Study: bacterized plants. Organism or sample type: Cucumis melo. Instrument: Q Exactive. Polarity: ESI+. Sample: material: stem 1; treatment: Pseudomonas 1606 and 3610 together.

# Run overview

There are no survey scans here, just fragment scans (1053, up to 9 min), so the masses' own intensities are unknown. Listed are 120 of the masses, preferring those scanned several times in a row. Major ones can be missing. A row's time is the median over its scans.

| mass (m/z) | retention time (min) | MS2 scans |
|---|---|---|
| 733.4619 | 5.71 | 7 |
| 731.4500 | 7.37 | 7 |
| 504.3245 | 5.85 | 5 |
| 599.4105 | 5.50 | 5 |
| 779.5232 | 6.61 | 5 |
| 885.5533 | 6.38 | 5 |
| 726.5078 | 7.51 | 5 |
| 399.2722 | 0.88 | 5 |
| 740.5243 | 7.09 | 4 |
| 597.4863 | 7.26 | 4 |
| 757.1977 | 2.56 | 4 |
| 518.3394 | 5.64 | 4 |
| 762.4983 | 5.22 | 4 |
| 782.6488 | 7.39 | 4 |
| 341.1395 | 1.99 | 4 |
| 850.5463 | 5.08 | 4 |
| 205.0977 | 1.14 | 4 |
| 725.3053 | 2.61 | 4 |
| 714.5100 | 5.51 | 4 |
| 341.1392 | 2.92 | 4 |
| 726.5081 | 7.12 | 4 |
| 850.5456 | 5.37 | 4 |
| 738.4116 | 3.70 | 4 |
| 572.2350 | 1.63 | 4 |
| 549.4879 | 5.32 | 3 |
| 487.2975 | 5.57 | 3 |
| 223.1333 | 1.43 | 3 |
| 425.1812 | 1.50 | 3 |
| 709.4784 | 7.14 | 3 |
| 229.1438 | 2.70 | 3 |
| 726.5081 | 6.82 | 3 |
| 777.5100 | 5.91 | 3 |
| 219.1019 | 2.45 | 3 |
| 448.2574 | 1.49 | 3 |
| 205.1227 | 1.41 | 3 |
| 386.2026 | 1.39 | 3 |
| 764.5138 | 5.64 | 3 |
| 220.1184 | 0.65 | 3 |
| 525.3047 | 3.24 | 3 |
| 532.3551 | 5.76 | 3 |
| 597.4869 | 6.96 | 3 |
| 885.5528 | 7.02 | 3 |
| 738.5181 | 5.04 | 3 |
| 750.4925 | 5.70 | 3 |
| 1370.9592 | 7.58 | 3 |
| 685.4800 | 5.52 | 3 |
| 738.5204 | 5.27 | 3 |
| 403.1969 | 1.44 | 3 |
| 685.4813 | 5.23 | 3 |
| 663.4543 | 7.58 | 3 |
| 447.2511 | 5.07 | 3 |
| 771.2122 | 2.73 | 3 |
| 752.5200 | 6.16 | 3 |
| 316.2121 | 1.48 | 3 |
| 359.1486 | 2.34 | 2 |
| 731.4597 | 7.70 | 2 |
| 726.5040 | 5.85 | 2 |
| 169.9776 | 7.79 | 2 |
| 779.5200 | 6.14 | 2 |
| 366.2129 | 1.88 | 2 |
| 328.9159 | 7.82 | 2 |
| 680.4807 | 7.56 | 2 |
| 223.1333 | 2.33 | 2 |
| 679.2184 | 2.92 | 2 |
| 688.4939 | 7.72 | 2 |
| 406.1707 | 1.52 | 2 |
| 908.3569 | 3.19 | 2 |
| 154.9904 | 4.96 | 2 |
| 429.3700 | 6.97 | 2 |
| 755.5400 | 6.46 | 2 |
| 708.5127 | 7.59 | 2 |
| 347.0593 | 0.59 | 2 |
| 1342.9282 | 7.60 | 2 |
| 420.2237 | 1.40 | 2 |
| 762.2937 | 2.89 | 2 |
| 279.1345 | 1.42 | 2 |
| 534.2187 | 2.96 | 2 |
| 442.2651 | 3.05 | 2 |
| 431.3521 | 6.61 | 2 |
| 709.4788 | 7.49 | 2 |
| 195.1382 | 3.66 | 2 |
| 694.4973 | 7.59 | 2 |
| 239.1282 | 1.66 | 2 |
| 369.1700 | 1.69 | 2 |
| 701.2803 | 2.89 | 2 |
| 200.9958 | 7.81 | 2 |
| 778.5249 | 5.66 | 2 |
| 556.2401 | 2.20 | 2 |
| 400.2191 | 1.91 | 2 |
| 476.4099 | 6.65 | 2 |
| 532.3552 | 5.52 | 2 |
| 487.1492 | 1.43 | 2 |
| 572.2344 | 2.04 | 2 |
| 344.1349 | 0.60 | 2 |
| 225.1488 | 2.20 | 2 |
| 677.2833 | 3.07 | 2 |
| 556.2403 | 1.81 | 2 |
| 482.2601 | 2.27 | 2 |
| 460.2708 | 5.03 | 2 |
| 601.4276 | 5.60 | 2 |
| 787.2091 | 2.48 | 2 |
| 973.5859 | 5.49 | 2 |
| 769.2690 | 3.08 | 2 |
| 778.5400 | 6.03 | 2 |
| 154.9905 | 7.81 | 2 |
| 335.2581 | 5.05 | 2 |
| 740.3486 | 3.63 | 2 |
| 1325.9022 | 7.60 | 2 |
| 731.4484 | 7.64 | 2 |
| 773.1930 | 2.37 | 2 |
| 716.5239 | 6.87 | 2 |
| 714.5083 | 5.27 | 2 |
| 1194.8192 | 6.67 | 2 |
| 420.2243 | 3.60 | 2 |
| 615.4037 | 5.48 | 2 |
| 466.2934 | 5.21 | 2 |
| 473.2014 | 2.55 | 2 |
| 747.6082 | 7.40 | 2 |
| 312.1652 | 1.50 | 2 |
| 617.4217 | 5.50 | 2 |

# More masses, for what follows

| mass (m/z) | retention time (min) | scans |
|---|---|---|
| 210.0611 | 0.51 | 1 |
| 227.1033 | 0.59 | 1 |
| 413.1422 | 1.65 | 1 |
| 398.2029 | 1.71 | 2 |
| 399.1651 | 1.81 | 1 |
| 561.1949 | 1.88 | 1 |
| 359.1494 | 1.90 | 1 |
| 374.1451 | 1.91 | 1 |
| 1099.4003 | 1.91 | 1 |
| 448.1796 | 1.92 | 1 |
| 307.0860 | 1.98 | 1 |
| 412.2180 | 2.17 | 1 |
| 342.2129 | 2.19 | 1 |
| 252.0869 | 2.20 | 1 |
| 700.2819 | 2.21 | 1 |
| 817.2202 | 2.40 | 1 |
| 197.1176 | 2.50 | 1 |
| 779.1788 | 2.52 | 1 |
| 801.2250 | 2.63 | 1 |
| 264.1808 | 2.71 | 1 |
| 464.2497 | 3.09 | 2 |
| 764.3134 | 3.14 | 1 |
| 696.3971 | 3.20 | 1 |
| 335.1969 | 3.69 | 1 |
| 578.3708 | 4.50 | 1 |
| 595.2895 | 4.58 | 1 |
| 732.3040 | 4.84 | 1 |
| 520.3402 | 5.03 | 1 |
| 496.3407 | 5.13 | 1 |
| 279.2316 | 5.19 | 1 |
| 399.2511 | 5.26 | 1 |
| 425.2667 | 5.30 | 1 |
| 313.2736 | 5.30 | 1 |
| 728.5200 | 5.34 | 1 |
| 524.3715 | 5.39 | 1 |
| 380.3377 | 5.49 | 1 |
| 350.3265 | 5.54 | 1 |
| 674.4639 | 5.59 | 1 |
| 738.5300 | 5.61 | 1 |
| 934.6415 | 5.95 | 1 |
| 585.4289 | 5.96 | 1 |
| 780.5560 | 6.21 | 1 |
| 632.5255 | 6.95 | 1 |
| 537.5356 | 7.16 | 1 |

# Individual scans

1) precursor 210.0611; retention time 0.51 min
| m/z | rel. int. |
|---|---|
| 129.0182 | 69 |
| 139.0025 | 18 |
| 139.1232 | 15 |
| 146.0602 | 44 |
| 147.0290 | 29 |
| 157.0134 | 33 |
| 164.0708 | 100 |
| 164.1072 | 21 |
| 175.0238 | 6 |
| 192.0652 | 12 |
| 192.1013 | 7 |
[M+NH4]+ of C6H8O7; best candidate, uncertain: Citric acid, O=C(O)CC(O)(CC(=O)O)C(=O)O. Much of the strong signal is not assigned to this ion.

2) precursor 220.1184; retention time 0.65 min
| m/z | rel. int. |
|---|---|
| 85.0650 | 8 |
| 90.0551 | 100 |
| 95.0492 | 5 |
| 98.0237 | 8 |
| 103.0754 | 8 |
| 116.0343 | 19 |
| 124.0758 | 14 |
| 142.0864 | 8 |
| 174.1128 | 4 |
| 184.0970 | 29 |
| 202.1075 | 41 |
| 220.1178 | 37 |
[M+H]+, C9H17NO5, CC(C)(CO)C(O)C(=O)NCCC(=O)O, pantothenic acid [level 2].
Fragment ions: 85.0650 = C5H9O+; 90.0551 = C3H8NO2+; 95.0492 = C6H7O+; 98.0237 = C4H4NO2+; 103.0754 = C5H11O2+ (piece *C(O)C(C)(C)CO); 116.0343 = C4H6NO3+ (piece *C(=O)NCCC(=O)O); 124.0758 = C7H10NO+; 142.0864 = C7H12NO2+ (loss of C2H6O3); 174.1128 = C8H16NO3+ (loss of CH2O2); 184.0970 = C9H14NO3+ (loss of 2 H2O); 202.1075 = C9H16NO4+ (loss of H2O); 220.1178 = C9H18NO5+ precursor

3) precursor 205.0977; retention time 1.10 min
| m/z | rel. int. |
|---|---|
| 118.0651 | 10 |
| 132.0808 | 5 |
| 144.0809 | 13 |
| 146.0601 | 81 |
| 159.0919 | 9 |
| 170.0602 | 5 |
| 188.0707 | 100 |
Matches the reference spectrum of Tryptophan. Formula C11H12N2O2, ion [M+H]+, structure NC(Cc1c[nH]c2ccccc12)C(=O)O. Could also be O=C(O)CNCc1c[nH]c2ccccc12.
Fragment ions: 118.0651 = C8H8N+ (loss of C3H5NO2); 132.0808 = C9H10N+ (loss of C2H3NO2); 144.0809 = C10H10N+ (loss of CH3NO2); 146.0601 = C9H8NO+ (loss of C2H5NO); 159.0919 = C10H11N2+ (loss of CH2O2); 170.0602 = C11H8NO+ (loss of H2O + NH3); 188.0707 = C11H10NO2+ (loss of NH3)

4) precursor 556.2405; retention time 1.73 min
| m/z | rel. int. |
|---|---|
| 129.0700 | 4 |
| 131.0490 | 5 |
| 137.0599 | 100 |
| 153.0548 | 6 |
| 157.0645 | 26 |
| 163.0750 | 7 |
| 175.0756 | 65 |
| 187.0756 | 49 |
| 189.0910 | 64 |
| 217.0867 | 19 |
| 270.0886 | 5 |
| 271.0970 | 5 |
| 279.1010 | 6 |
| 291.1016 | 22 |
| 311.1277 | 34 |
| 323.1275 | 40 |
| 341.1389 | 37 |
Level 2: C26H34O12 | [M+NH4]+ | COc1cc(C(O)C2COC(c3ccc(OC4OC(CO)C(O)C(O)C4O)c(OC)c3)C2CO)ccc1O Stereochemistry is not determined.
Fragment ions: 137.0599 = C8H9O2+; 153.0548 = C8H9O3+; 157.0645 = C11H9O+; 163.0750 = C10H11O2+; 175.0756 = C11H11O2+; 187.0756 = C12H11O2+; 189.0910 = C12H13O2+; 217.0867 = C13H13O3+; 271.0970 = C16H15O4+; 279.1010 = C18H15O3+; 291.1016 = C19H15O3+

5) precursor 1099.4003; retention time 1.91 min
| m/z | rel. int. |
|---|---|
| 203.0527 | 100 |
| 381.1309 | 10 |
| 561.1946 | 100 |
Tentatively Tanegoside (Not validated), COc1cc(C2OCC(C(OC3OC(CO)C(O)C(O)C3O)c3ccc(O)c(OC)c3)C2CO)ccc1O or a related isomer (C26H34O12, [2M+Na]+). This ion alone may not settle the call.
Fragment ions: 203.0527 = C6H12NaO6+; 381.1309 = C20H22NaO6+

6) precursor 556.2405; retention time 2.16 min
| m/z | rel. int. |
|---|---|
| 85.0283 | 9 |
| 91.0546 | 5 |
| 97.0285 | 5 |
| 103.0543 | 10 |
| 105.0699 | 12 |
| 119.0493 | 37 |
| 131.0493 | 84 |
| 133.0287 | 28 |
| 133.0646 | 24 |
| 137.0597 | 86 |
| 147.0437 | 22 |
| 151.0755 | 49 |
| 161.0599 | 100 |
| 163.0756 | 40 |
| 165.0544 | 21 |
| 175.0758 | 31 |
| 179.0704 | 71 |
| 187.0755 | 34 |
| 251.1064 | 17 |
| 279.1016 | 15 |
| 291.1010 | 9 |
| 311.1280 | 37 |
Tentatively COc1cc(C(OC2OC(CO)C(O)C(O)C2O)C(CO)Oc2ccc(C=CCO)cc2OC)ccc1O or a related isomer (C26H34O12, [M+NH4]+).
Fragment ions: 85.0283 = C4H5O2+; 91.0546 = C7H7+; 97.0285 = C5H5O2+; 103.0543 = C8H7+; 105.0699 = C8H9+; 119.0493 = C8H7O+; 131.0493 = C9H7O+; 133.0287 = C8H5O2+; 133.0646 = C9H9O+; 137.0597 = C8H9O2+; 147.0437 = C9H7O2+; 151.0755 = C9H11O2+; 161.0599 = C10H9O2+; 163.0756 = C10H11O2+; 165.0544 = C9H9O3+; 175.0758 = C11H11O2+; 179.0704 = C10H11O3+; 187.0755 = C12H11O2+; 251.1064 = C17H15O2+; 279.1016 = C18H15O3+; 291.1010 = C19H15O3+

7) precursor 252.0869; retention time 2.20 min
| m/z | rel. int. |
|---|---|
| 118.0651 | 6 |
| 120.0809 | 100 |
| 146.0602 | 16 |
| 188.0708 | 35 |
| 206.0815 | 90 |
[M+H]+ of C12H13NO5, probably n-carboxyacetyl-d-phenylalanine, O=C(O)CC(=O)NC(Cc1ccccc1)C(=O)O.
Ranked candidates for C12H13NO5 [M+H]+: 75% n-carboxyacetyl-d-phenylalanine, O=C(O)CC(=O)NC(Cc1ccccc1)C(=O)O; 25% not listed
Fragment ions: 118.0651 = C8H8N+; 120.0809 = C8H10N+ phenylalanine immonium; 146.0602 = C9H8NO+; 188.0708 = C11H10NO2+ (loss of CH2O2 + H2O); 206.0815 = C11H12NO3+ (loss of CH2O2)

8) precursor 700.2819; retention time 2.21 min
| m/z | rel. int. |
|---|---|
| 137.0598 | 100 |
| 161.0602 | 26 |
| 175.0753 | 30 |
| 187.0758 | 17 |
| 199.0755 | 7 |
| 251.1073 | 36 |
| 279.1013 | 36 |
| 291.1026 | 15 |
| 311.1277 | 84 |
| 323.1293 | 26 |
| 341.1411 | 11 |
Tentatively COc1cc(C2Oc3c(OC)cc(C=CCOC4OC(CO)C(O)C(O)C4O)cc3C2CO)ccc1OC1OC(CO)C(O)C(O)C1O or a related isomer (C32H42O16, [M+NH4]+).
Fragment ions: 137.0598 = C8H9O2+; 161.0602 = C10H9O2+; 175.0753 = C11H11O2+; 187.0758 = C12H11O2+; 199.0755 = C13H11O2+; 251.1073 = C17H15O2+; 279.1013 = C18H15O3+; 291.1026 = C19H15O3+; 311.1277 = C19H19O4+; 323.1293 = C20H19O4+; 341.1411 = C23H19NO2+•

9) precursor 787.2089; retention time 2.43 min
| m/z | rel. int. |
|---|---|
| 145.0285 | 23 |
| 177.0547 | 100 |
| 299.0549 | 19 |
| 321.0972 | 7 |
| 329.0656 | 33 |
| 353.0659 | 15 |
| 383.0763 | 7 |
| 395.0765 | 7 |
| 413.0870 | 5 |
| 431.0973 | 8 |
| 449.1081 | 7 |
COc1cc(C=CC(=O)OCC2OC(OC3C(c4c(O)cc5oc(-c6ccc(O)c(O)c6)cc(=O)c5c4O)OC(CO)C(O)C3O)C(O)C(O)C2O)ccc1O or a close isomer (C37H38O19, [M+H]+). Likely class: Flavonoids.
Ranked candidates for C37H38O19 [M+H]+: 19% COc1cc(C=CC(=O)OCC2OC(OC3C(c4c(O)cc5oc(-c6ccc(O)c(O)c6)cc(=O)c5c4O)OC(CO)C(O)C3O)C(O)C(O)C2O)ccc1O; 8% 7-O-(6-feruoylglucosyl)isoorientin, COc1cc(C=CC(=O)OCC2OC(Oc3cc4oc(-c5ccc(O)c(O)c5)cc(=O)c4c(O)c3C3OC(CO)C(O)C(O)C3O)C(O)C(O)C2O)ccc1O; 73% not listed
Fragment ions: 145.0285 = C9H5O2+; 177.0547 = C10H9O3+; 299.0549 = C16H11O6+; 321.0972 = C16H17O7+; 329.0656 = C17H13O7+; 353.0659 = C19H13O7+; 383.0763 = C20H15O8+; 395.0765 = C21H15O8+; 413.0870 = C21H17O9+; 431.0973 = C21H19O10+; 449.1081 = C21H21O11+

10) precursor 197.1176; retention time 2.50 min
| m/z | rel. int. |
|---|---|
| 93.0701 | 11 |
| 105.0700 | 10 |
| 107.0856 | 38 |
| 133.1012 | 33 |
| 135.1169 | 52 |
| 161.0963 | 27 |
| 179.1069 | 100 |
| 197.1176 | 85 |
Putatively Loliolide (C11H16O3, [M+H]+): CC1(C)CC(O)CC2(C)OC(=O)C=C12.
Fragment ions: 93.0701 = C7H9+; 105.0700 = C8H9+ (loss of C3H8O3); 107.0856 = C8H11+ (loss of C3H6O3); 133.1012 = C10H13+ (loss of CH2O2 + H2O); 135.1169 = C10H15+ (loss of CH2O3); 161.0963 = C11H13O+ (loss of 2 H2O); 179.1069 = C11H15O2+ (loss of H2O); 197.1176 = C11H17O3+ precursor

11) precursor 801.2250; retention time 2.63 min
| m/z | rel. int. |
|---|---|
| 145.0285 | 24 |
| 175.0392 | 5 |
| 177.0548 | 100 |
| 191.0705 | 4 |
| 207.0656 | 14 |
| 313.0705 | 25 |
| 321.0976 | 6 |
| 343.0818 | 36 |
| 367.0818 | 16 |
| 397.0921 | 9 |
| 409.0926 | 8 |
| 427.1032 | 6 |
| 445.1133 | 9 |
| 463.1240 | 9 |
Tentatively 6'''-O-Sinapoylsaponarin, COc1cc(C=CC(=O)OCC2OC(Oc3cc4oc(-c5ccc(O)cc5)cc(=O)c4c(O)c3C3OC(CO)C(O)C(O)C3O)C(O)C(O)C2O)cc(OC)c1O or a related isomer (C38H40O19, [M+H]+).
Ranked candidates for C38H40O19 [M+H]+: 14% 6'''-O-Sinapoylsaponarin, COc1cc(C=CC(=O)OCC2OC(Oc3cc4oc(-c5ccc(O)cc5)cc(=O)c4c(O)c3C3OC(CO)C(O)C(O)C3O)C(O)C(O)C2O)cc(OC)c1O; 9% 2''-O-(6-sinapoylglucosyl)isovitexin, COc1cc(C=CC(=O)OCC2OC(OC3C(c4c(O)cc5oc(-c6ccc(O)cc6)cc(=O)c5c4O)OC(CO)C(O)C3O)C(O)C(O)C2O)cc(OC)c1O; 77% not listed
Fragment ions: 145.0285 = C9H5O2+; 175.0392 = C10H7O3+; 177.0548 = C10H9O3+; 191.0705 = C11H11O3+; 207.0656 = C11H11O4+; 313.0705 = C17H13O6+; 321.0976 = C16H17O7+; 343.0818 = C18H15O7+; 367.0818 = C20H15O7+; 397.0921 = C21H17O8+; 409.0926 = C22H17O8+; 427.1032 = C22H19O9+; 445.1133 = C22H21O10+; 463.1240 = C22H23O11+

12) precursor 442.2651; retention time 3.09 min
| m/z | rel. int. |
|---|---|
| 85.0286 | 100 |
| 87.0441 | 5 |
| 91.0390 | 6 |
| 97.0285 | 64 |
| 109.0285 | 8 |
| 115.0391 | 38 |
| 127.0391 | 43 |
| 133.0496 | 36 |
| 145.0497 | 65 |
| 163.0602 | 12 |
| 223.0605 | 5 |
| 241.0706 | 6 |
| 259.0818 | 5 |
Neutral formula C19H36O10 ([M+NH4]+); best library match 2-octoxy-6-[[(2S,3R,4S,5R)-3,4,5-trihydroxyoxan-2-yl]oxymethyl]oxane-3,4,5-triol, SMILES O1CC(O)C(O)C(O)C1OCC1OC(OCCCCCCCC)C(O)C(O)C1O. Stereochemistry is not determined.
Fragment ions: 85.0286 = C4H5O2+; 87.0441 = C4H7O2+; 91.0390 = C3H7O3+; 97.0285 = C5H5O2+; 109.0285 = C6H5O2+; 115.0391 = C5H7O3+; 127.0391 = C6H7O3+; 133.0496 = C5H9O4+; 145.0497 = C6H9O4+; 163.0602 = C6H11O5+; 223.0605 = C11H11O5+; 241.0706 = C11H13O6+

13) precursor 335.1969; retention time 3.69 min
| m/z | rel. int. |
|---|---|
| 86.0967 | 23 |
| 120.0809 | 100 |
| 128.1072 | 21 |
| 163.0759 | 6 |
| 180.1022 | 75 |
Tentatively COC(=O)C(Cc1ccccc1)NC(=O)C(CC(C)C)NC(C)=O or a related isomer (C18H26N2O4, [M+H]+).
Fragment ions: 86.0967 = C5H12N+; 120.0809 = C8H10N+; 128.1072 = C7H14NO+; 163.0759 = C10H11O2+; 180.1022 = C10H14NO2+

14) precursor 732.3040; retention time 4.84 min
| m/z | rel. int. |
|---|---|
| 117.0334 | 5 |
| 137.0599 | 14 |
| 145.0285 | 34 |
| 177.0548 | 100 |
[M+NH4]+ of C40H42O12; best candidate, uncertain: COc1cc(C=CC(=O)OCC(Cc2ccc(O)c(OC)c2)C(COC(=O)C=Cc2ccc(O)c(OC)c2)Cc2ccc(O)c(OC)c2)ccc1O.
Ranked candidates for C40H42O12 [M+NH4]+: 65% COc1cc(C=CC(=O)OCC(Cc2ccc(O)c(OC)c2)C(COC(=O)C=Cc2ccc(O)c(OC)c2)Cc2ccc(O)c(OC)c2)ccc1O; 7% COc1ccc(C=CC(=O)OCC(Cc2ccc(O)c(OC)c2)C(COC(=O)C=Cc2ccc(O)c(OC)c2)Cc2ccc(O)c(OC)c2)cc1O; 28% not listed
Fragment ions: 117.0334 = C8H5O+; 137.0599 = C8H9O2+; 145.0285 = C9H5O2+; 177.0548 = C10H9O3+

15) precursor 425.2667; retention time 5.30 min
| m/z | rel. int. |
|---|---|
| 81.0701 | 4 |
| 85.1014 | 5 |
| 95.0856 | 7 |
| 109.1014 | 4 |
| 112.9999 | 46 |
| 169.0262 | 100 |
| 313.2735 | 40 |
Tentatively CCCCCCCCCCCCCCCC(=O)OCC(O)COP(=O)(O)OC or a related isomer (C20H41O7P, [M+H]+). Likely class: Glycerophospholipids.
Fragment ions: 81.0701 = C6H9+; 85.1014 = C6H13+; 95.0856 = C7H11+; 109.1014 = C8H13+; 112.9999 = CH6O4P+; 169.0262 = C4H10O5P+; 313.2735 = C19H37O3+

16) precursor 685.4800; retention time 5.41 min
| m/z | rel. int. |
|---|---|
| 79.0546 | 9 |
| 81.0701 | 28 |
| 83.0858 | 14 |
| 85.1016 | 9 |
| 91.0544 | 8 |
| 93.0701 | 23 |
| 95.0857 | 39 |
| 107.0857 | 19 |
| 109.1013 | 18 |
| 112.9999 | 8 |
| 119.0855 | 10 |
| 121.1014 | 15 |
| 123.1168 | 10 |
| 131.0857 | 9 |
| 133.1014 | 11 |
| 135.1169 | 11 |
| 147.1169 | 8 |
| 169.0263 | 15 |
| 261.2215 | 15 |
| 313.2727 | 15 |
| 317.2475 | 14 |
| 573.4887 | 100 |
Tentatively CCC=CCC=CCC=CCCCCCCCC(=O)OC(COC(=O)CCCCCCCCCCCCCCC)COP(=O)(O)OC or a related isomer (C38H69O8P, [M+H]+).
Fragment ions: 79.0546 = C6H7+; 81.0701 = C6H9+; 83.0858 = C6H11+; 85.1016 = C6H13+; 91.0544 = C7H7+; 93.0701 = C7H9+; 95.0857 = C7H11+; 107.0857 = C8H11+; 109.1013 = C8H13+; 112.9999 = CH6O4P+; 119.0855 = C9H11+; 121.1014 = C9H13+; 123.1168 = C9H15+; 131.0857 = C10H11+; 133.1014 = C10H13+; 135.1169 = C10H15+; 147.1169 = C11H15+; 169.0263 = C4H10O5P+; 261.2215 = C18H29O+; 313.2727 = C19H37O3+; 317.2475 = C21H33O2+; 573.4887 = C37H65O4+

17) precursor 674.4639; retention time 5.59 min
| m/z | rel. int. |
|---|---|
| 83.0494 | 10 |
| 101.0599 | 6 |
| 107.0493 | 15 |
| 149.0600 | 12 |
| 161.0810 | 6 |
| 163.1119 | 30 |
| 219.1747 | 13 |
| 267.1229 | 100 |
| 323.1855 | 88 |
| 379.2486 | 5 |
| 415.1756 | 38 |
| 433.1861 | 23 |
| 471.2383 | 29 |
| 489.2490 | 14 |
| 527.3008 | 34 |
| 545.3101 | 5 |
[M+NH4]+ of C39H60O8, probably CC(C)(C)c1cc(CCC(=O)OCC(CO)(CO)COC(=O)CCc2cc(C(C)(C)C)c(O)c(C(C)(C)C)c2)cc(C(C)(C)C)c1O. Likely class: Benzene and substituted derivatives.
Ranked candidates for C39H60O8 [M+NH4]+: 77% CC(C)(C)c1cc(CCC(=O)OCC(CO)(CO)COC(=O)CCc2cc(C(C)(C)C)c(O)c(C(C)(C)C)c2)cc(C(C)(C)C)c1O; 23% not listed
Fragment ions: 83.0494 = C5H7O+; 101.0599 = C5H9O2+; 107.0493 = C7H7O+ hydroxybenzyl; 149.0600 = C9H9O2+; 161.0810 = C7H13O4+; 163.1119 = C11H15O+; 219.1747 = C15H23O+ (piece *Cc1cc(C(C)(C)C)c(O)c(C(C)(C)C)c1); 267.1229 = C14H19O5+; 323.1855 = C18H27O5+; 379.2486 = C22H35O5+; 433.1861 = C23H29O8+; 489.2490 = C27H37O8+; 545.3101 = C31H45O8+

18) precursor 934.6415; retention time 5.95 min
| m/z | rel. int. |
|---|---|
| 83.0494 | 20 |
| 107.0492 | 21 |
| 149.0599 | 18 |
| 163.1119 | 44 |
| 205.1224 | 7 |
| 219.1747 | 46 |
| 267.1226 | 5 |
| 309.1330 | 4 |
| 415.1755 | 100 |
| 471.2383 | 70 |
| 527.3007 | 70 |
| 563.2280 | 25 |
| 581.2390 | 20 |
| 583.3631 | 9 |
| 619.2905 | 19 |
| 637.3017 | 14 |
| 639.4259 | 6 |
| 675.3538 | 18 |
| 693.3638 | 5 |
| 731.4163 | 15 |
[M+NH4]+ of C56H84O10, probably CC(C)(C)c1cc(CCC(=O)OCC(CO)(COC(=O)CCc2cc(C(C)(C)C)c(O)c(C(C)(C)C)c2)COC(=O)CCc2cc(C(C)(C)C)c(O)c(C(C)(C)C)c2)cc(C(C)(C)C)c1O.
Ranked candidates for C56H84O10 [M+NH4]+: 75% CC(C)(C)c1cc(CCC(=O)OCC(CO)(COC(=O)CCc2cc(C(C)(C)C)c(O)c(C(C)(C)C)c2)COC(=O)CCc2cc(C(C)(C)C)c(O)c(C(C)(C)C)c2)cc(C(C)(C)C)c1O; 25% not listed
Fragment ions: 83.0494 = C5H7O+; 107.0492 = C7H7O+ hydroxybenzyl; 149.0599 = C9H9O2+; 163.1119 = C11H15O+; 205.1224 = C13H17O2+; 219.1747 = C15H23O+ (piece *Cc1cc(C(C)(C)C)c(O)c(C(C)(C)C)c1); 267.1226 = C14H19O5+; 309.1330 = C16H21O6+; 415.1755 = C23H27O7+; 471.2383 = C27H35O7+; 527.3007 = C31H43O7+; 581.2390 = C32H37O10+; 583.3631 = C35H51O7+; 637.3017 = C36H45O10+; 639.4259 = C39H59O7+; 693.3638 = C40H53O10+

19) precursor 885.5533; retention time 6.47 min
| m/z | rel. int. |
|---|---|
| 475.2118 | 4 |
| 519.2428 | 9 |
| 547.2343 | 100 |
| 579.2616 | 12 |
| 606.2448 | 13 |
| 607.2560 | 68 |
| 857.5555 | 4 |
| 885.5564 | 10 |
Tentatively Pheophytin-b, C=Cc1c(C)c2cc3nc(c4c5[nH]c(cc6nc(cc1[nH]2)C(C=O)=C6CC)c(C)c5C(=O)C4C(=O)OC)C(CCC(=O)OCC=C(C)CCCC(C)CCCC(C)CCCC(C)C)C3C or a related isomer (C55H72N4O6, [M+H]+). Likely class: Tetrapyrroles and derivatives.
Fragment ions: 547.2343 = C33H31N4O4+; 579.2616 = C34H35N4O5+; 607.2560 = C35H35N4O6+; 857.5555 = C54H73N4O5+ (loss of CO); 885.5564 = C55H73N4O6+ precursor

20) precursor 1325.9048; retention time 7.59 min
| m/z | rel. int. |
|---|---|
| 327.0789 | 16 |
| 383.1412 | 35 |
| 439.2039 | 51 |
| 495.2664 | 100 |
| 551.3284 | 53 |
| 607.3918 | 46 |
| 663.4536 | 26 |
[2M+H]+ of C42H63O4P; best candidate, uncertain: Tris(2,4-di-tert-butylphenyl)phosphate, CC(C)(C)c1ccc(OP(=O)(Oc2ccc(C(C)(C)C)cc2C(C)(C)C)Oc2ccc(C(C)(C)C)cc2C(C)(C)C)c(C(C)(C)C)c1. This ion alone may not settle the call.
Fragment ions: 327.0789 = C18H16O4P+; 383.1412 = C22H24O4P+; 439.2039 = C26H32O4P+; 495.2664 = C30H40O4P+

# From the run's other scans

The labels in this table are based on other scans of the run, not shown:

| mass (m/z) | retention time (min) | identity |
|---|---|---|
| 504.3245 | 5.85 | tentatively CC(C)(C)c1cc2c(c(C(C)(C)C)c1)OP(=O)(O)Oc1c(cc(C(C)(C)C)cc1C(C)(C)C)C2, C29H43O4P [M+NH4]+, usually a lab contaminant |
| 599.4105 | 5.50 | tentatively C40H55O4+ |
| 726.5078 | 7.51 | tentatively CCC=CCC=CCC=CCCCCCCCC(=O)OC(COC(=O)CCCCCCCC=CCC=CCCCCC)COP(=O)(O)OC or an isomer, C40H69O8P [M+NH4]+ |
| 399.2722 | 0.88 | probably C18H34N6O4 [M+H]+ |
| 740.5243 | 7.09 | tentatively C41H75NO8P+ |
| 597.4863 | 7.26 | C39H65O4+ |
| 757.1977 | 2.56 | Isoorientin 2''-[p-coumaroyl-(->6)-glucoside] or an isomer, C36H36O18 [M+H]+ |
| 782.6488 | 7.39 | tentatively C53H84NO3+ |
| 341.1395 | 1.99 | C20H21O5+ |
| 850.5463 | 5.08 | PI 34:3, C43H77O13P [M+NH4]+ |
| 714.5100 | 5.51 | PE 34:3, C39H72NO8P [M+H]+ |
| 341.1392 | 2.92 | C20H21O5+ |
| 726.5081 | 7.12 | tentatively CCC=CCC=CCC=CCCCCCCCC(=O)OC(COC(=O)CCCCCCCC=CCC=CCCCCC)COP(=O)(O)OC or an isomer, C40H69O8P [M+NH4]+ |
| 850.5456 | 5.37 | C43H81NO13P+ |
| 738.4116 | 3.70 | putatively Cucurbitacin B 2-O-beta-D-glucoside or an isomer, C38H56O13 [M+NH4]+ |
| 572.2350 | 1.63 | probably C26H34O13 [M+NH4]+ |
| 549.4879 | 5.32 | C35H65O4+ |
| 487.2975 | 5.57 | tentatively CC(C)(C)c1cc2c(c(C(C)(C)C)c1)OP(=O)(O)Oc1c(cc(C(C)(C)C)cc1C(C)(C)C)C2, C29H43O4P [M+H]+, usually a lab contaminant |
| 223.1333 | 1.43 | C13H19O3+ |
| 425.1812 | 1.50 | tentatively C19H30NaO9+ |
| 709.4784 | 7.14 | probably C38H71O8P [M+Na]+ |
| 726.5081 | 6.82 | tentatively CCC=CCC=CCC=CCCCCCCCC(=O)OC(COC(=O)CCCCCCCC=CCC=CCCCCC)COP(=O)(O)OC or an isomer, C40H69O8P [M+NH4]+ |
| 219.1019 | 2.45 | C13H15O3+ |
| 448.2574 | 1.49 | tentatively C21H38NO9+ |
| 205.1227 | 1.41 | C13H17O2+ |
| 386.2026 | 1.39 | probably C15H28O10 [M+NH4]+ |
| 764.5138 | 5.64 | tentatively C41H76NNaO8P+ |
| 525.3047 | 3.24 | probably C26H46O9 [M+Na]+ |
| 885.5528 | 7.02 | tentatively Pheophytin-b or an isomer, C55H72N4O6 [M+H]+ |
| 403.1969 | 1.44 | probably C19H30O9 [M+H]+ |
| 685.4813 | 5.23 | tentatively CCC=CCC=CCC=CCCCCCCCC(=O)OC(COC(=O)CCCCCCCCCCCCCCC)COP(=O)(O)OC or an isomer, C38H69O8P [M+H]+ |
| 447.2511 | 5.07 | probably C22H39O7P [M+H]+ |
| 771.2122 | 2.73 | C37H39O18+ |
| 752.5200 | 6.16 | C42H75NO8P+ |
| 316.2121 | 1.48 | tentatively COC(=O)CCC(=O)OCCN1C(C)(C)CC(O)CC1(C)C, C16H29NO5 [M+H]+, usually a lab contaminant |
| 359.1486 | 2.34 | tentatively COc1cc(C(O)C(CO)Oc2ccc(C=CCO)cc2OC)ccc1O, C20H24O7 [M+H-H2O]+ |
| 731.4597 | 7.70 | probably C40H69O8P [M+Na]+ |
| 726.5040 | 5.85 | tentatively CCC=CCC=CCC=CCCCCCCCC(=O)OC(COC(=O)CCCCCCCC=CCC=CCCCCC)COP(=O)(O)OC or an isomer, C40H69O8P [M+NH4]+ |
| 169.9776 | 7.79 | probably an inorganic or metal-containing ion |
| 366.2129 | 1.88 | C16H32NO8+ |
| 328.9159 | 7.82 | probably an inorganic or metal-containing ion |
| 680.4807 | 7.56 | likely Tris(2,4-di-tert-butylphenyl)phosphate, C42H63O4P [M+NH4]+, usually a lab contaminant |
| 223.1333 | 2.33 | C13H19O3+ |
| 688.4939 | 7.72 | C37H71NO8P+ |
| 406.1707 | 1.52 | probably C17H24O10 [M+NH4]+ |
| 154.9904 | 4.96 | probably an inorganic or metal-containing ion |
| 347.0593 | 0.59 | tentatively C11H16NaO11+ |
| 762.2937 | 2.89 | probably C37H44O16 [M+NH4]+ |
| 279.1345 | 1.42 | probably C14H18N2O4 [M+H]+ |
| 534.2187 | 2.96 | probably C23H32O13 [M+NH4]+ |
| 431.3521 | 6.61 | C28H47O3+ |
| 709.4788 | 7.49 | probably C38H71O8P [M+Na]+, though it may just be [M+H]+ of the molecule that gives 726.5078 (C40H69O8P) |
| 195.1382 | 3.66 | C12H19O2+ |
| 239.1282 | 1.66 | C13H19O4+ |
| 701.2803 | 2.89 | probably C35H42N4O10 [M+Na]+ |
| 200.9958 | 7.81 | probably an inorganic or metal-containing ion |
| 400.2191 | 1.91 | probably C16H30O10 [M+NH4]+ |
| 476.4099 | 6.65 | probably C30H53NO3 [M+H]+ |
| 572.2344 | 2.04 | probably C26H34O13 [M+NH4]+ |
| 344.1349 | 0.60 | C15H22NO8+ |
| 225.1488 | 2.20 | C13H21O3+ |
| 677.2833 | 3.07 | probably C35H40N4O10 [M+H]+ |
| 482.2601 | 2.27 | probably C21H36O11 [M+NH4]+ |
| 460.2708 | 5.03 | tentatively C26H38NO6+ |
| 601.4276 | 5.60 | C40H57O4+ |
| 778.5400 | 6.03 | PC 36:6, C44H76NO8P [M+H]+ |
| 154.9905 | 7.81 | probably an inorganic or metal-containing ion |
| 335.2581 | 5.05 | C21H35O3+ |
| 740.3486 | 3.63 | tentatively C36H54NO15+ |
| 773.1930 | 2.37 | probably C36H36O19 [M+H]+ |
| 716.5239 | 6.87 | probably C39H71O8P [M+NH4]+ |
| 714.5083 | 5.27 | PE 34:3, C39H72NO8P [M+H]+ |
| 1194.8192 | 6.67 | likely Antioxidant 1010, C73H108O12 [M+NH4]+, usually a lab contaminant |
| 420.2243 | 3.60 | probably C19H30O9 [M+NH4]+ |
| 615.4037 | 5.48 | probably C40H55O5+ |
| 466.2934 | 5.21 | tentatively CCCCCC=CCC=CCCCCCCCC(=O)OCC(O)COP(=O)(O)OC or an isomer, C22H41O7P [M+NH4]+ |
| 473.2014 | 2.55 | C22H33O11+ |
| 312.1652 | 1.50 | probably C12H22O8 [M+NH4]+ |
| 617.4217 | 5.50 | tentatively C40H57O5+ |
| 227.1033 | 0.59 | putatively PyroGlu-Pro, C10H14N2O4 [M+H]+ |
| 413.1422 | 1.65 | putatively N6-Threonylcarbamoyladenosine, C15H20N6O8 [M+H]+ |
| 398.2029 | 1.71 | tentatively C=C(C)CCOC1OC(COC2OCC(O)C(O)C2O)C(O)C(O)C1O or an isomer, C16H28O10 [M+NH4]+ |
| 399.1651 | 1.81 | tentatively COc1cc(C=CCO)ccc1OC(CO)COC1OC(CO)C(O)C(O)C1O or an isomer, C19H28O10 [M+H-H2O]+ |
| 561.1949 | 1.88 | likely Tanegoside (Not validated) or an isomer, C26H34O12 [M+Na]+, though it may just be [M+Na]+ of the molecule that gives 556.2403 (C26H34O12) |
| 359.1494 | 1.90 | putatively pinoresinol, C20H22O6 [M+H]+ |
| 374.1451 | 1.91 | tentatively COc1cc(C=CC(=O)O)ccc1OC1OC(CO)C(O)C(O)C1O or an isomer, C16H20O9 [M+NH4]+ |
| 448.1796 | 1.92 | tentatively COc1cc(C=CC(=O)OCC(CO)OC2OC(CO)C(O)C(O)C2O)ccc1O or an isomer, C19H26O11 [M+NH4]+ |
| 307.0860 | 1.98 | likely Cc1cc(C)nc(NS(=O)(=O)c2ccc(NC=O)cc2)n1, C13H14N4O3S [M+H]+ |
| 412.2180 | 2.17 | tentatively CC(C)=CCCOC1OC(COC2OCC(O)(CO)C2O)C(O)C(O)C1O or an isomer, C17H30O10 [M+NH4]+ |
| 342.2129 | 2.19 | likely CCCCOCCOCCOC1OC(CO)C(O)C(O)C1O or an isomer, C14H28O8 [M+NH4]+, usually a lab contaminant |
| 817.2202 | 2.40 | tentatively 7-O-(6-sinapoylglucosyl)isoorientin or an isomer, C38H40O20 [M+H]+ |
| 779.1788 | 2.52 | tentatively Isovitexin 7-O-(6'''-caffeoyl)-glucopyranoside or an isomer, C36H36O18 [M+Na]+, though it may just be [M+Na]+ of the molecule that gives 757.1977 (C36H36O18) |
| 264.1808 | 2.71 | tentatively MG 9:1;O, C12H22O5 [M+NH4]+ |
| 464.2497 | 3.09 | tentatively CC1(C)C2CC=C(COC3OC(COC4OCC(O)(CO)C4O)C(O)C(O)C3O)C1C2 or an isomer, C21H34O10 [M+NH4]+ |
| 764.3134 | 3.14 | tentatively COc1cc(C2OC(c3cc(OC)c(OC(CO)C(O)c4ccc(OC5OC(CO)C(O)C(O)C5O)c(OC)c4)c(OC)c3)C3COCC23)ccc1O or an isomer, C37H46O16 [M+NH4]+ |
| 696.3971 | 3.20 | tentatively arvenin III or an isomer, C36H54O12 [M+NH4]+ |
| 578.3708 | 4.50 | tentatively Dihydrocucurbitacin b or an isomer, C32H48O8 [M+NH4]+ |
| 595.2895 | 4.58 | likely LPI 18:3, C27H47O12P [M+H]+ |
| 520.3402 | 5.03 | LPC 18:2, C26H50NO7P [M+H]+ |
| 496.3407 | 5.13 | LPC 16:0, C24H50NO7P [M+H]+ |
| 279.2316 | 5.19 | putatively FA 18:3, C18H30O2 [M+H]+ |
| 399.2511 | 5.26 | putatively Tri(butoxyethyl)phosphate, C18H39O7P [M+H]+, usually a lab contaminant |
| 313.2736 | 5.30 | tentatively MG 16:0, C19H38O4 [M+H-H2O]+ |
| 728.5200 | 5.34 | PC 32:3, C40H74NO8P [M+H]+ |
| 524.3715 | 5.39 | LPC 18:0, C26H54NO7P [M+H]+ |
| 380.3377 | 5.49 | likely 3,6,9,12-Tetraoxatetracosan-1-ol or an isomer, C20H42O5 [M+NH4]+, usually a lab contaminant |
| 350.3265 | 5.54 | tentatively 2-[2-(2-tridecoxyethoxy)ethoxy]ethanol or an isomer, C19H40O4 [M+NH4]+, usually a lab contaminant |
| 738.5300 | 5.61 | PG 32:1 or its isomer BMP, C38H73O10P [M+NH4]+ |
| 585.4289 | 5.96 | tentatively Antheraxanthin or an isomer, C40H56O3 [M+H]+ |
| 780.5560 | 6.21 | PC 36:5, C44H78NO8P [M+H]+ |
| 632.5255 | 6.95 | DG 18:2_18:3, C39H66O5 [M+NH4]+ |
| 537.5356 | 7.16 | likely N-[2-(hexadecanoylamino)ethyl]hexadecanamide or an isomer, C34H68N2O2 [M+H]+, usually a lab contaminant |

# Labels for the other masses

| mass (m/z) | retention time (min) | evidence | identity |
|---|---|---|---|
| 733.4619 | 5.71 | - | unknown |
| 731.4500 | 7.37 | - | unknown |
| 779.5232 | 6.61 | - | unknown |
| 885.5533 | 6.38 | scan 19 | tentatively Pheophytin-b or an isomer, C55H72N4O6 [M+H]+ |
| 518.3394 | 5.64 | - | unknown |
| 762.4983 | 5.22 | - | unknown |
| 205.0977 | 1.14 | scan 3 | putatively Tryptophan or an isomer, C11H12N2O2 [M+H]+ |
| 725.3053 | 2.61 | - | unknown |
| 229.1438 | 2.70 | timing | probably [M+H-H2O]+ of the molecule that gives 264.1808 (tentatively MG 9:1;O) |
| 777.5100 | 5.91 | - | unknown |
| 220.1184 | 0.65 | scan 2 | putatively pantothenic acid, C9H17NO5 [M+H]+ |
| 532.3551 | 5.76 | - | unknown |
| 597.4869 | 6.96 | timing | probably [M+H-H2O]+ of the molecule that gives 632.5255 (DG 18:2_18:3) |
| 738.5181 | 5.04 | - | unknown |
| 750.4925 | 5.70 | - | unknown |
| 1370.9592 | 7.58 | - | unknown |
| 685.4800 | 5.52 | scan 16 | tentatively CCC=CCC=CCC=CCCCCCCCC(=O)OC(COC(=O)CCCCCCCCCCCCCCC)COP(=O)(O)OC or an isomer, C38H69O8P [M+H]+ |
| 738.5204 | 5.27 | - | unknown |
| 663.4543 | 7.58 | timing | probably [M+H]+ of the molecule that gives 680.4807 (likely Tris(2,4-di-tert-butylphenyl)phosphate), usually a lab contaminant |
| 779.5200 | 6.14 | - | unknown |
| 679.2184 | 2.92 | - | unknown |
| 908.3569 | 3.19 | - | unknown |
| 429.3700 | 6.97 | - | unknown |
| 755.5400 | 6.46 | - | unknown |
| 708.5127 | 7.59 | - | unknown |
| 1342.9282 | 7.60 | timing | probably [2M+NH4]+ of the molecule that gives 680.4807 (likely Tris(2,4-di-tert-butylphenyl)phosphate), usually a lab contaminant |
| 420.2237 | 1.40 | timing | probably [M+NH4]+ of the molecule that gives 403.1969 (C19H30O9) |
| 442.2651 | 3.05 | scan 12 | putatively 2-octoxy-6-[[(2S,3R,4S,5R)-3,4,5-trihydroxyoxan-2-yl]oxymethyl]oxane-3,4,5-triol or an isomer, C19H36O10 [M+NH4]+ |
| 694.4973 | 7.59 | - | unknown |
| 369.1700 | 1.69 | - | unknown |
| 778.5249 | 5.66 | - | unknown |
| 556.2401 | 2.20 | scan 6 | tentatively COc1cc(C(OC2OC(CO)C(O)C(O)C2O)C(CO)Oc2ccc(C=CCO)cc2OC)ccc1O or an isomer, C26H34O12 [M+NH4]+ |
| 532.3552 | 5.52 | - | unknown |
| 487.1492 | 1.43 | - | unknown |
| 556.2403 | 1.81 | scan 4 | putatively COc1cc(C(O)C2COC(c3ccc(OC4OC(CO)C(O)C(O)C4O)c(OC)c3)C2CO)ccc1O or an isomer, C26H34O12 [M+NH4]+ |
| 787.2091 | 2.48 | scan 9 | COc1cc(C=CC(=O)OCC2OC(OC3C(c4c(O)cc5oc(-c6ccc(O)c(O)c6)cc(=O)c5c4O)OC(CO)C(O)C3O)C(O)C(O)C2O)ccc1O or an isomer, C37H38O19 [M+H]+ |
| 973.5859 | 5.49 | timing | probably [2M+H]+ of the molecule that gives 487.2975 (C29H43O4P), usually a lab contaminant |
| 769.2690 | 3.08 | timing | probably [M+Na]+ of the molecule that gives 764.3134 (C37H46O16) |
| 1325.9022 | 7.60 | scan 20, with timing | probably [2M+H]+ of the molecule that gives 680.4807 (likely Tris(2,4-di-tert-butylphenyl)phosphate), usually a lab contaminant |
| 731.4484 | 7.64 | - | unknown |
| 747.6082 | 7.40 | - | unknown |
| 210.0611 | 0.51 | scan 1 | tentatively Citric acid, C6H8O7 [M+NH4]+ (the spectrum may be mixed) |
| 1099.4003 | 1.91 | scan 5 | tentatively Tanegoside (Not validated) or an isomer, C26H34O12 [2M+Na]+ |
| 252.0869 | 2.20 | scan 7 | likely n-carboxyacetyl-d-phenylalanine, C12H13NO5 [M+H]+ |
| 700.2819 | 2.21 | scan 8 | tentatively COc1cc(C2Oc3c(OC)cc(C=CCOC4OC(CO)C(O)C(O)C4O)cc3C2CO)ccc1OC1OC(CO)C(O)C(O)C1O or an isomer, C32H42O16 [M+NH4]+ |
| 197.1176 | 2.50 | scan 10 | putatively Loliolide, C11H16O3 [M+H]+ |
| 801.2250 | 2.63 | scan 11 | tentatively 6'''-O-Sinapoylsaponarin or an isomer, C38H40O19 [M+H]+ |
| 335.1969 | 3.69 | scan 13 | tentatively COC(=O)C(Cc1ccccc1)NC(=O)C(CC(C)C)NC(C)=O or an isomer, C18H26N2O4 [M+H]+ |
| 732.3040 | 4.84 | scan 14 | tentatively COc1cc(C=CC(=O)OCC(Cc2ccc(O)c(OC)c2)C(COC(=O)C=Cc2ccc(O)c(OC)c2)Cc2ccc(O)c(OC)c2)ccc1O, C40H42O12 [M+NH4]+ |
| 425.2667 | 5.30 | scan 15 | tentatively CCCCCCCCCCCCCCCC(=O)OCC(O)COP(=O)(O)OC or an isomer, C20H41O7P [M+H]+ |
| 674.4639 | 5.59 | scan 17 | likely CC(C)(C)c1cc(CCC(=O)OCC(CO)(CO)COC(=O)CCc2cc(C(C)(C)C)c(O)c(C(C)(C)C)c2)cc(C(C)(C)C)c1O, C39H60O8 [M+NH4]+, usually a lab contaminant |
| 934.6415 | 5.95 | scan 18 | likely CC(C)(C)c1cc(CCC(=O)OCC(CO)(COC(=O)CCc2cc(C(C)(C)C)c(O)c(C(C)(C)C)c2)COC(=O)CCc2cc(C(C)(C)C)c(O)c(C(C)(C)C)c2)cc(C(C)(C)C)c1O, C56H84O10 [M+NH4]+, usually a lab contaminant |

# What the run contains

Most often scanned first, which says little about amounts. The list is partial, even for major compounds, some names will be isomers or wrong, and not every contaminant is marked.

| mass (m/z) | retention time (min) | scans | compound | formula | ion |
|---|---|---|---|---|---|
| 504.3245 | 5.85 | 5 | tentatively CC(C)(C)c1cc2c(c(C(C)(C)C)c1)OP(=O)(O)Oc1c(cc(C(C)(C)C)cc1C(C)(C)C)C2, usually a lab contaminant | C29H43O4P | [M+NH4]+ |
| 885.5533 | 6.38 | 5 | tentatively Pheophytin-b or an isomer | C55H72N4O6 | [M+H]+ |
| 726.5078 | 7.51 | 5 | tentatively CCC=CCC=CCC=CCCCCCCCC(=O)OC(COC(=O)CCCCCCCC=CCC=CCCCCC)COP(=O)(O)OC or an isomer | C40H69O8P | [M+NH4]+ |
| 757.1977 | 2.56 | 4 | Isoorientin 2''-[p-coumaroyl-(->6)-glucoside] or an isomer | C36H36O18 | [M+H]+ |
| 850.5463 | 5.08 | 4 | PI 34:3 | C43H77O13P | [M+NH4]+ |
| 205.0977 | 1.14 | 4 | putatively Tryptophan or an isomer | C11H12N2O2 | [M+H]+ |
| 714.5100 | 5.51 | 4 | PE 34:3 | C39H72NO8P | [M+H]+ |
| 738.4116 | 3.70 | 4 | putatively Cucurbitacin B 2-O-beta-D-glucoside or an isomer | C38H56O13 | [M+NH4]+ |
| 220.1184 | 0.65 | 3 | putatively pantothenic acid | C9H17NO5 | [M+H]+ |
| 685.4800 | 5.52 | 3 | tentatively CCC=CCC=CCC=CCCCCCCCC(=O)OC(COC(=O)CCCCCCCCCCCCCCC)COP(=O)(O)OC or an isomer | C38H69O8P | [M+H]+ |
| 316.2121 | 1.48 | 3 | tentatively COC(=O)CCC(=O)OCCN1C(C)(C)CC(O)CC1(C)C, usually a lab contaminant | C16H29NO5 | [M+H]+ |
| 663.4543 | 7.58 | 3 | likely Tris(2,4-di-tert-butylphenyl)phosphate, usually a lab contaminant | C42H63O4P | probably [M+H]+ |
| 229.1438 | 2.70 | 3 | tentatively MG 9:1;O | C12H22O5 | probably [M+H-H2O]+ |
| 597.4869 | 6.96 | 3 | DG 18:2_18:3 | C39H66O5 | probably [M+H-H2O]+ |
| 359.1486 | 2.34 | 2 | tentatively COc1cc(C(O)C(CO)Oc2ccc(C=CCO)cc2OC)ccc1O | C20H24O7 | [M+H-H2O]+ |
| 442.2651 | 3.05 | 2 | putatively 2-octoxy-6-[[(2S,3R,4S,5R)-3,4,5-trihydroxyoxan-2-yl]oxymethyl]oxane-3,4,5-triol or an isomer | C19H36O10 | [M+NH4]+ |
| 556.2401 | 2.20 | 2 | tentatively COc1cc(C(OC2OC(CO)C(O)C(O)C2O)C(CO)Oc2ccc(C=CCO)cc2OC)ccc1O or an isomer | C26H34O12 | [M+NH4]+ |
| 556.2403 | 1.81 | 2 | putatively COc1cc(C(O)C2COC(c3ccc(OC4OC(CO)C(O)C(O)C4O)c(OC)c3)C2CO)ccc1O or an isomer | C26H34O12 | [M+NH4]+ |
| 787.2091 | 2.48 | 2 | COc1cc(C=CC(=O)OCC2OC(OC3C(c4c(O)cc5oc(-c6ccc(O)c(O)c6)cc(=O)c5c4O)OC(CO)C(O)C3O)C(O)C(O)C2O)ccc1O or an isomer | C37H38O19 | [M+H]+ |
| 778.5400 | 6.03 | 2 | PC 36:6 | C44H76NO8P | [M+H]+ |
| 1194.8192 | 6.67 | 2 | likely Antioxidant 1010, usually a lab contaminant | C73H108O12 | [M+NH4]+ |
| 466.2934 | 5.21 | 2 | tentatively CCCCCC=CCC=CCCCCCCCC(=O)OCC(O)COP(=O)(O)OC or an isomer | C22H41O7P | [M+NH4]+ |
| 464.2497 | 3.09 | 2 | tentatively CC1(C)C2CC=C(COC3OC(COC4OCC(O)(CO)C4O)C(O)C(O)C3O)C1C2 or an isomer | C21H34O10 | [M+NH4]+ |
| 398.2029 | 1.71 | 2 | tentatively C=C(C)CCOC1OC(COC2OCC(O)C(O)C2O)C(O)C(O)C1O or an isomer | C16H28O10 | [M+NH4]+ |
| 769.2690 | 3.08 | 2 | tentatively COc1cc(C2OC(c3cc(OC)c(OC(CO)C(O)c4ccc(OC5OC(CO)C(O)C(O)C5O)c(OC)c4)c(OC)c3)C3COCC23)ccc1O or an isomer | C37H46O16 | probably [M+Na]+ |
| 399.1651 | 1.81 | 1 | tentatively COc1cc(C=CCO)ccc1OC(CO)COC1OC(CO)C(O)C(O)C1O or an isomer | C19H28O10 | [M+H-H2O]+ |
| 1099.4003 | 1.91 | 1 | tentatively Tanegoside (Not validated) or an isomer | C26H34O12 | [2M+Na]+ |
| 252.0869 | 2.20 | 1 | likely n-carboxyacetyl-d-phenylalanine | C12H13NO5 | [M+H]+ |
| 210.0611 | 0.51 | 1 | tentatively Citric acid (the spectrum may be mixed) | C6H8O7 | [M+NH4]+ |
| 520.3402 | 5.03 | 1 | LPC 18:2 | C26H50NO7P | [M+H]+ |
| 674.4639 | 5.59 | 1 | likely CC(C)(C)c1cc(CCC(=O)OCC(CO)(CO)COC(=O)CCc2cc(C(C)(C)C)c(O)c(C(C)(C)C)c2)cc(C(C)(C)C)c1O, usually a lab contaminant | C39H60O8 | [M+NH4]+ |
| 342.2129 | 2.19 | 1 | likely CCCCOCCOCCOC1OC(CO)C(O)C(O)C1O or an isomer, usually a lab contaminant | C14H28O8 | [M+NH4]+ |
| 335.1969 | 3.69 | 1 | tentatively COC(=O)C(Cc1ccccc1)NC(=O)C(CC(C)C)NC(C)=O or an isomer | C18H26N2O4 | [M+H]+ |
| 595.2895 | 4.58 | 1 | likely LPI 18:3 | C27H47O12P | [M+H]+ |
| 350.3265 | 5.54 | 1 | tentatively 2-[2-(2-tridecoxyethoxy)ethoxy]ethanol or an isomer, usually a lab contaminant | C19H40O4 | [M+NH4]+ |
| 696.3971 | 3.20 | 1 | tentatively arvenin III or an isomer | C36H54O12 | [M+NH4]+ |
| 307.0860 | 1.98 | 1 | likely Cc1cc(C)nc(NS(=O)(=O)c2ccc(NC=O)cc2)n1 | C13H14N4O3S | [M+H]+ |
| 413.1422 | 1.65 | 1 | putatively N6-Threonylcarbamoyladenosine | C15H20N6O8 | [M+H]+ |
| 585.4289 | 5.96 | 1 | tentatively Antheraxanthin or an isomer | C40H56O3 | [M+H]+ |
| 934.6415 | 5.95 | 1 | likely CC(C)(C)c1cc(CCC(=O)OCC(CO)(COC(=O)CCc2cc(C(C)(C)C)c(O)c(C(C)(C)C)c2)COC(=O)CCc2cc(C(C)(C)C)c(O)c(C(C)(C)C)c2)cc(C(C)(C)C)c1O, usually a lab contaminant | C56H84O10 | [M+NH4]+ |
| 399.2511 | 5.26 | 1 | putatively Tri(butoxyethyl)phosphate, usually a lab contaminant | C18H39O7P | [M+H]+ |
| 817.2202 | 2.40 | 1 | tentatively 7-O-(6-sinapoylglucosyl)isoorientin or an isomer | C38H40O20 | [M+H]+ |
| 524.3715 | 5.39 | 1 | LPC 18:0 | C26H54NO7P | [M+H]+ |
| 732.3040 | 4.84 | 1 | tentatively COc1cc(C=CC(=O)OCC(Cc2ccc(O)c(OC)c2)C(COC(=O)C=Cc2ccc(O)c(OC)c2)Cc2ccc(O)c(OC)c2)ccc1O | C40H42O12 | [M+NH4]+ |
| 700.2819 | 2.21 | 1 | tentatively COc1cc(C2Oc3c(OC)cc(C=CCOC4OC(CO)C(O)C(O)C4O)cc3C2CO)ccc1OC1OC(CO)C(O)C(O)C1O or an isomer | C32H42O16 | [M+NH4]+ |
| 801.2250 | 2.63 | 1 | tentatively 6'''-O-Sinapoylsaponarin or an isomer | C38H40O19 | [M+H]+ |
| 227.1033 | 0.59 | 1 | putatively PyroGlu-Pro | C10H14N2O4 | [M+H]+ |
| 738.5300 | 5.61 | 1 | PG 32:1 or its isomer BMP | C38H73O10P | [M+NH4]+ |
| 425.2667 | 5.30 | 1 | tentatively CCCCCCCCCCCCCCCC(=O)OCC(O)COP(=O)(O)OC or an isomer | C20H41O7P | [M+H]+ |
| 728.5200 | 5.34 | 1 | PC 32:3 | C40H74NO8P | [M+H]+ |
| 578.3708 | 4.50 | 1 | tentatively Dihydrocucurbitacin b or an isomer | C32H48O8 | [M+NH4]+ |
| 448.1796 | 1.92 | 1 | tentatively COc1cc(C=CC(=O)OCC(CO)OC2OC(CO)C(O)C(O)C2O)ccc1O or an isomer | C19H26O11 | [M+NH4]+ |
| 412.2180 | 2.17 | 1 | tentatively CC(C)=CCCOC1OC(COC2OCC(O)(CO)C2O)C(O)C(O)C1O or an isomer | C17H30O10 | [M+NH4]+ |
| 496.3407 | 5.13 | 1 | LPC 16:0 | C24H50NO7P | [M+H]+ |
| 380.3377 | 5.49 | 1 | likely 3,6,9,12-Tetraoxatetracosan-1-ol or an isomer, usually a lab contaminant | C20H42O5 | [M+NH4]+ |
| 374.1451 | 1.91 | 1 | tentatively COc1cc(C=CC(=O)O)ccc1OC1OC(CO)C(O)C(O)C1O or an isomer | C16H20O9 | [M+NH4]+ |
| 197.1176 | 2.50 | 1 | putatively Loliolide | C11H16O3 | [M+H]+ |
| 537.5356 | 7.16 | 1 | likely N-[2-(hexadecanoylamino)ethyl]hexadecanamide or an isomer, usually a lab contaminant | C34H68N2O2 | [M+H]+ |
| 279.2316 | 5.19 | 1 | putatively FA 18:3 | C18H30O2 | [M+H]+ |
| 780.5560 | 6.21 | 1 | PC 36:5 | C44H78NO8P | [M+H]+ |
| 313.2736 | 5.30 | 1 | tentatively MG 16:0 | C19H38O4 | [M+H-H2O]+ |
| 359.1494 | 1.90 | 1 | putatively pinoresinol | C20H22O6 | [M+H]+ |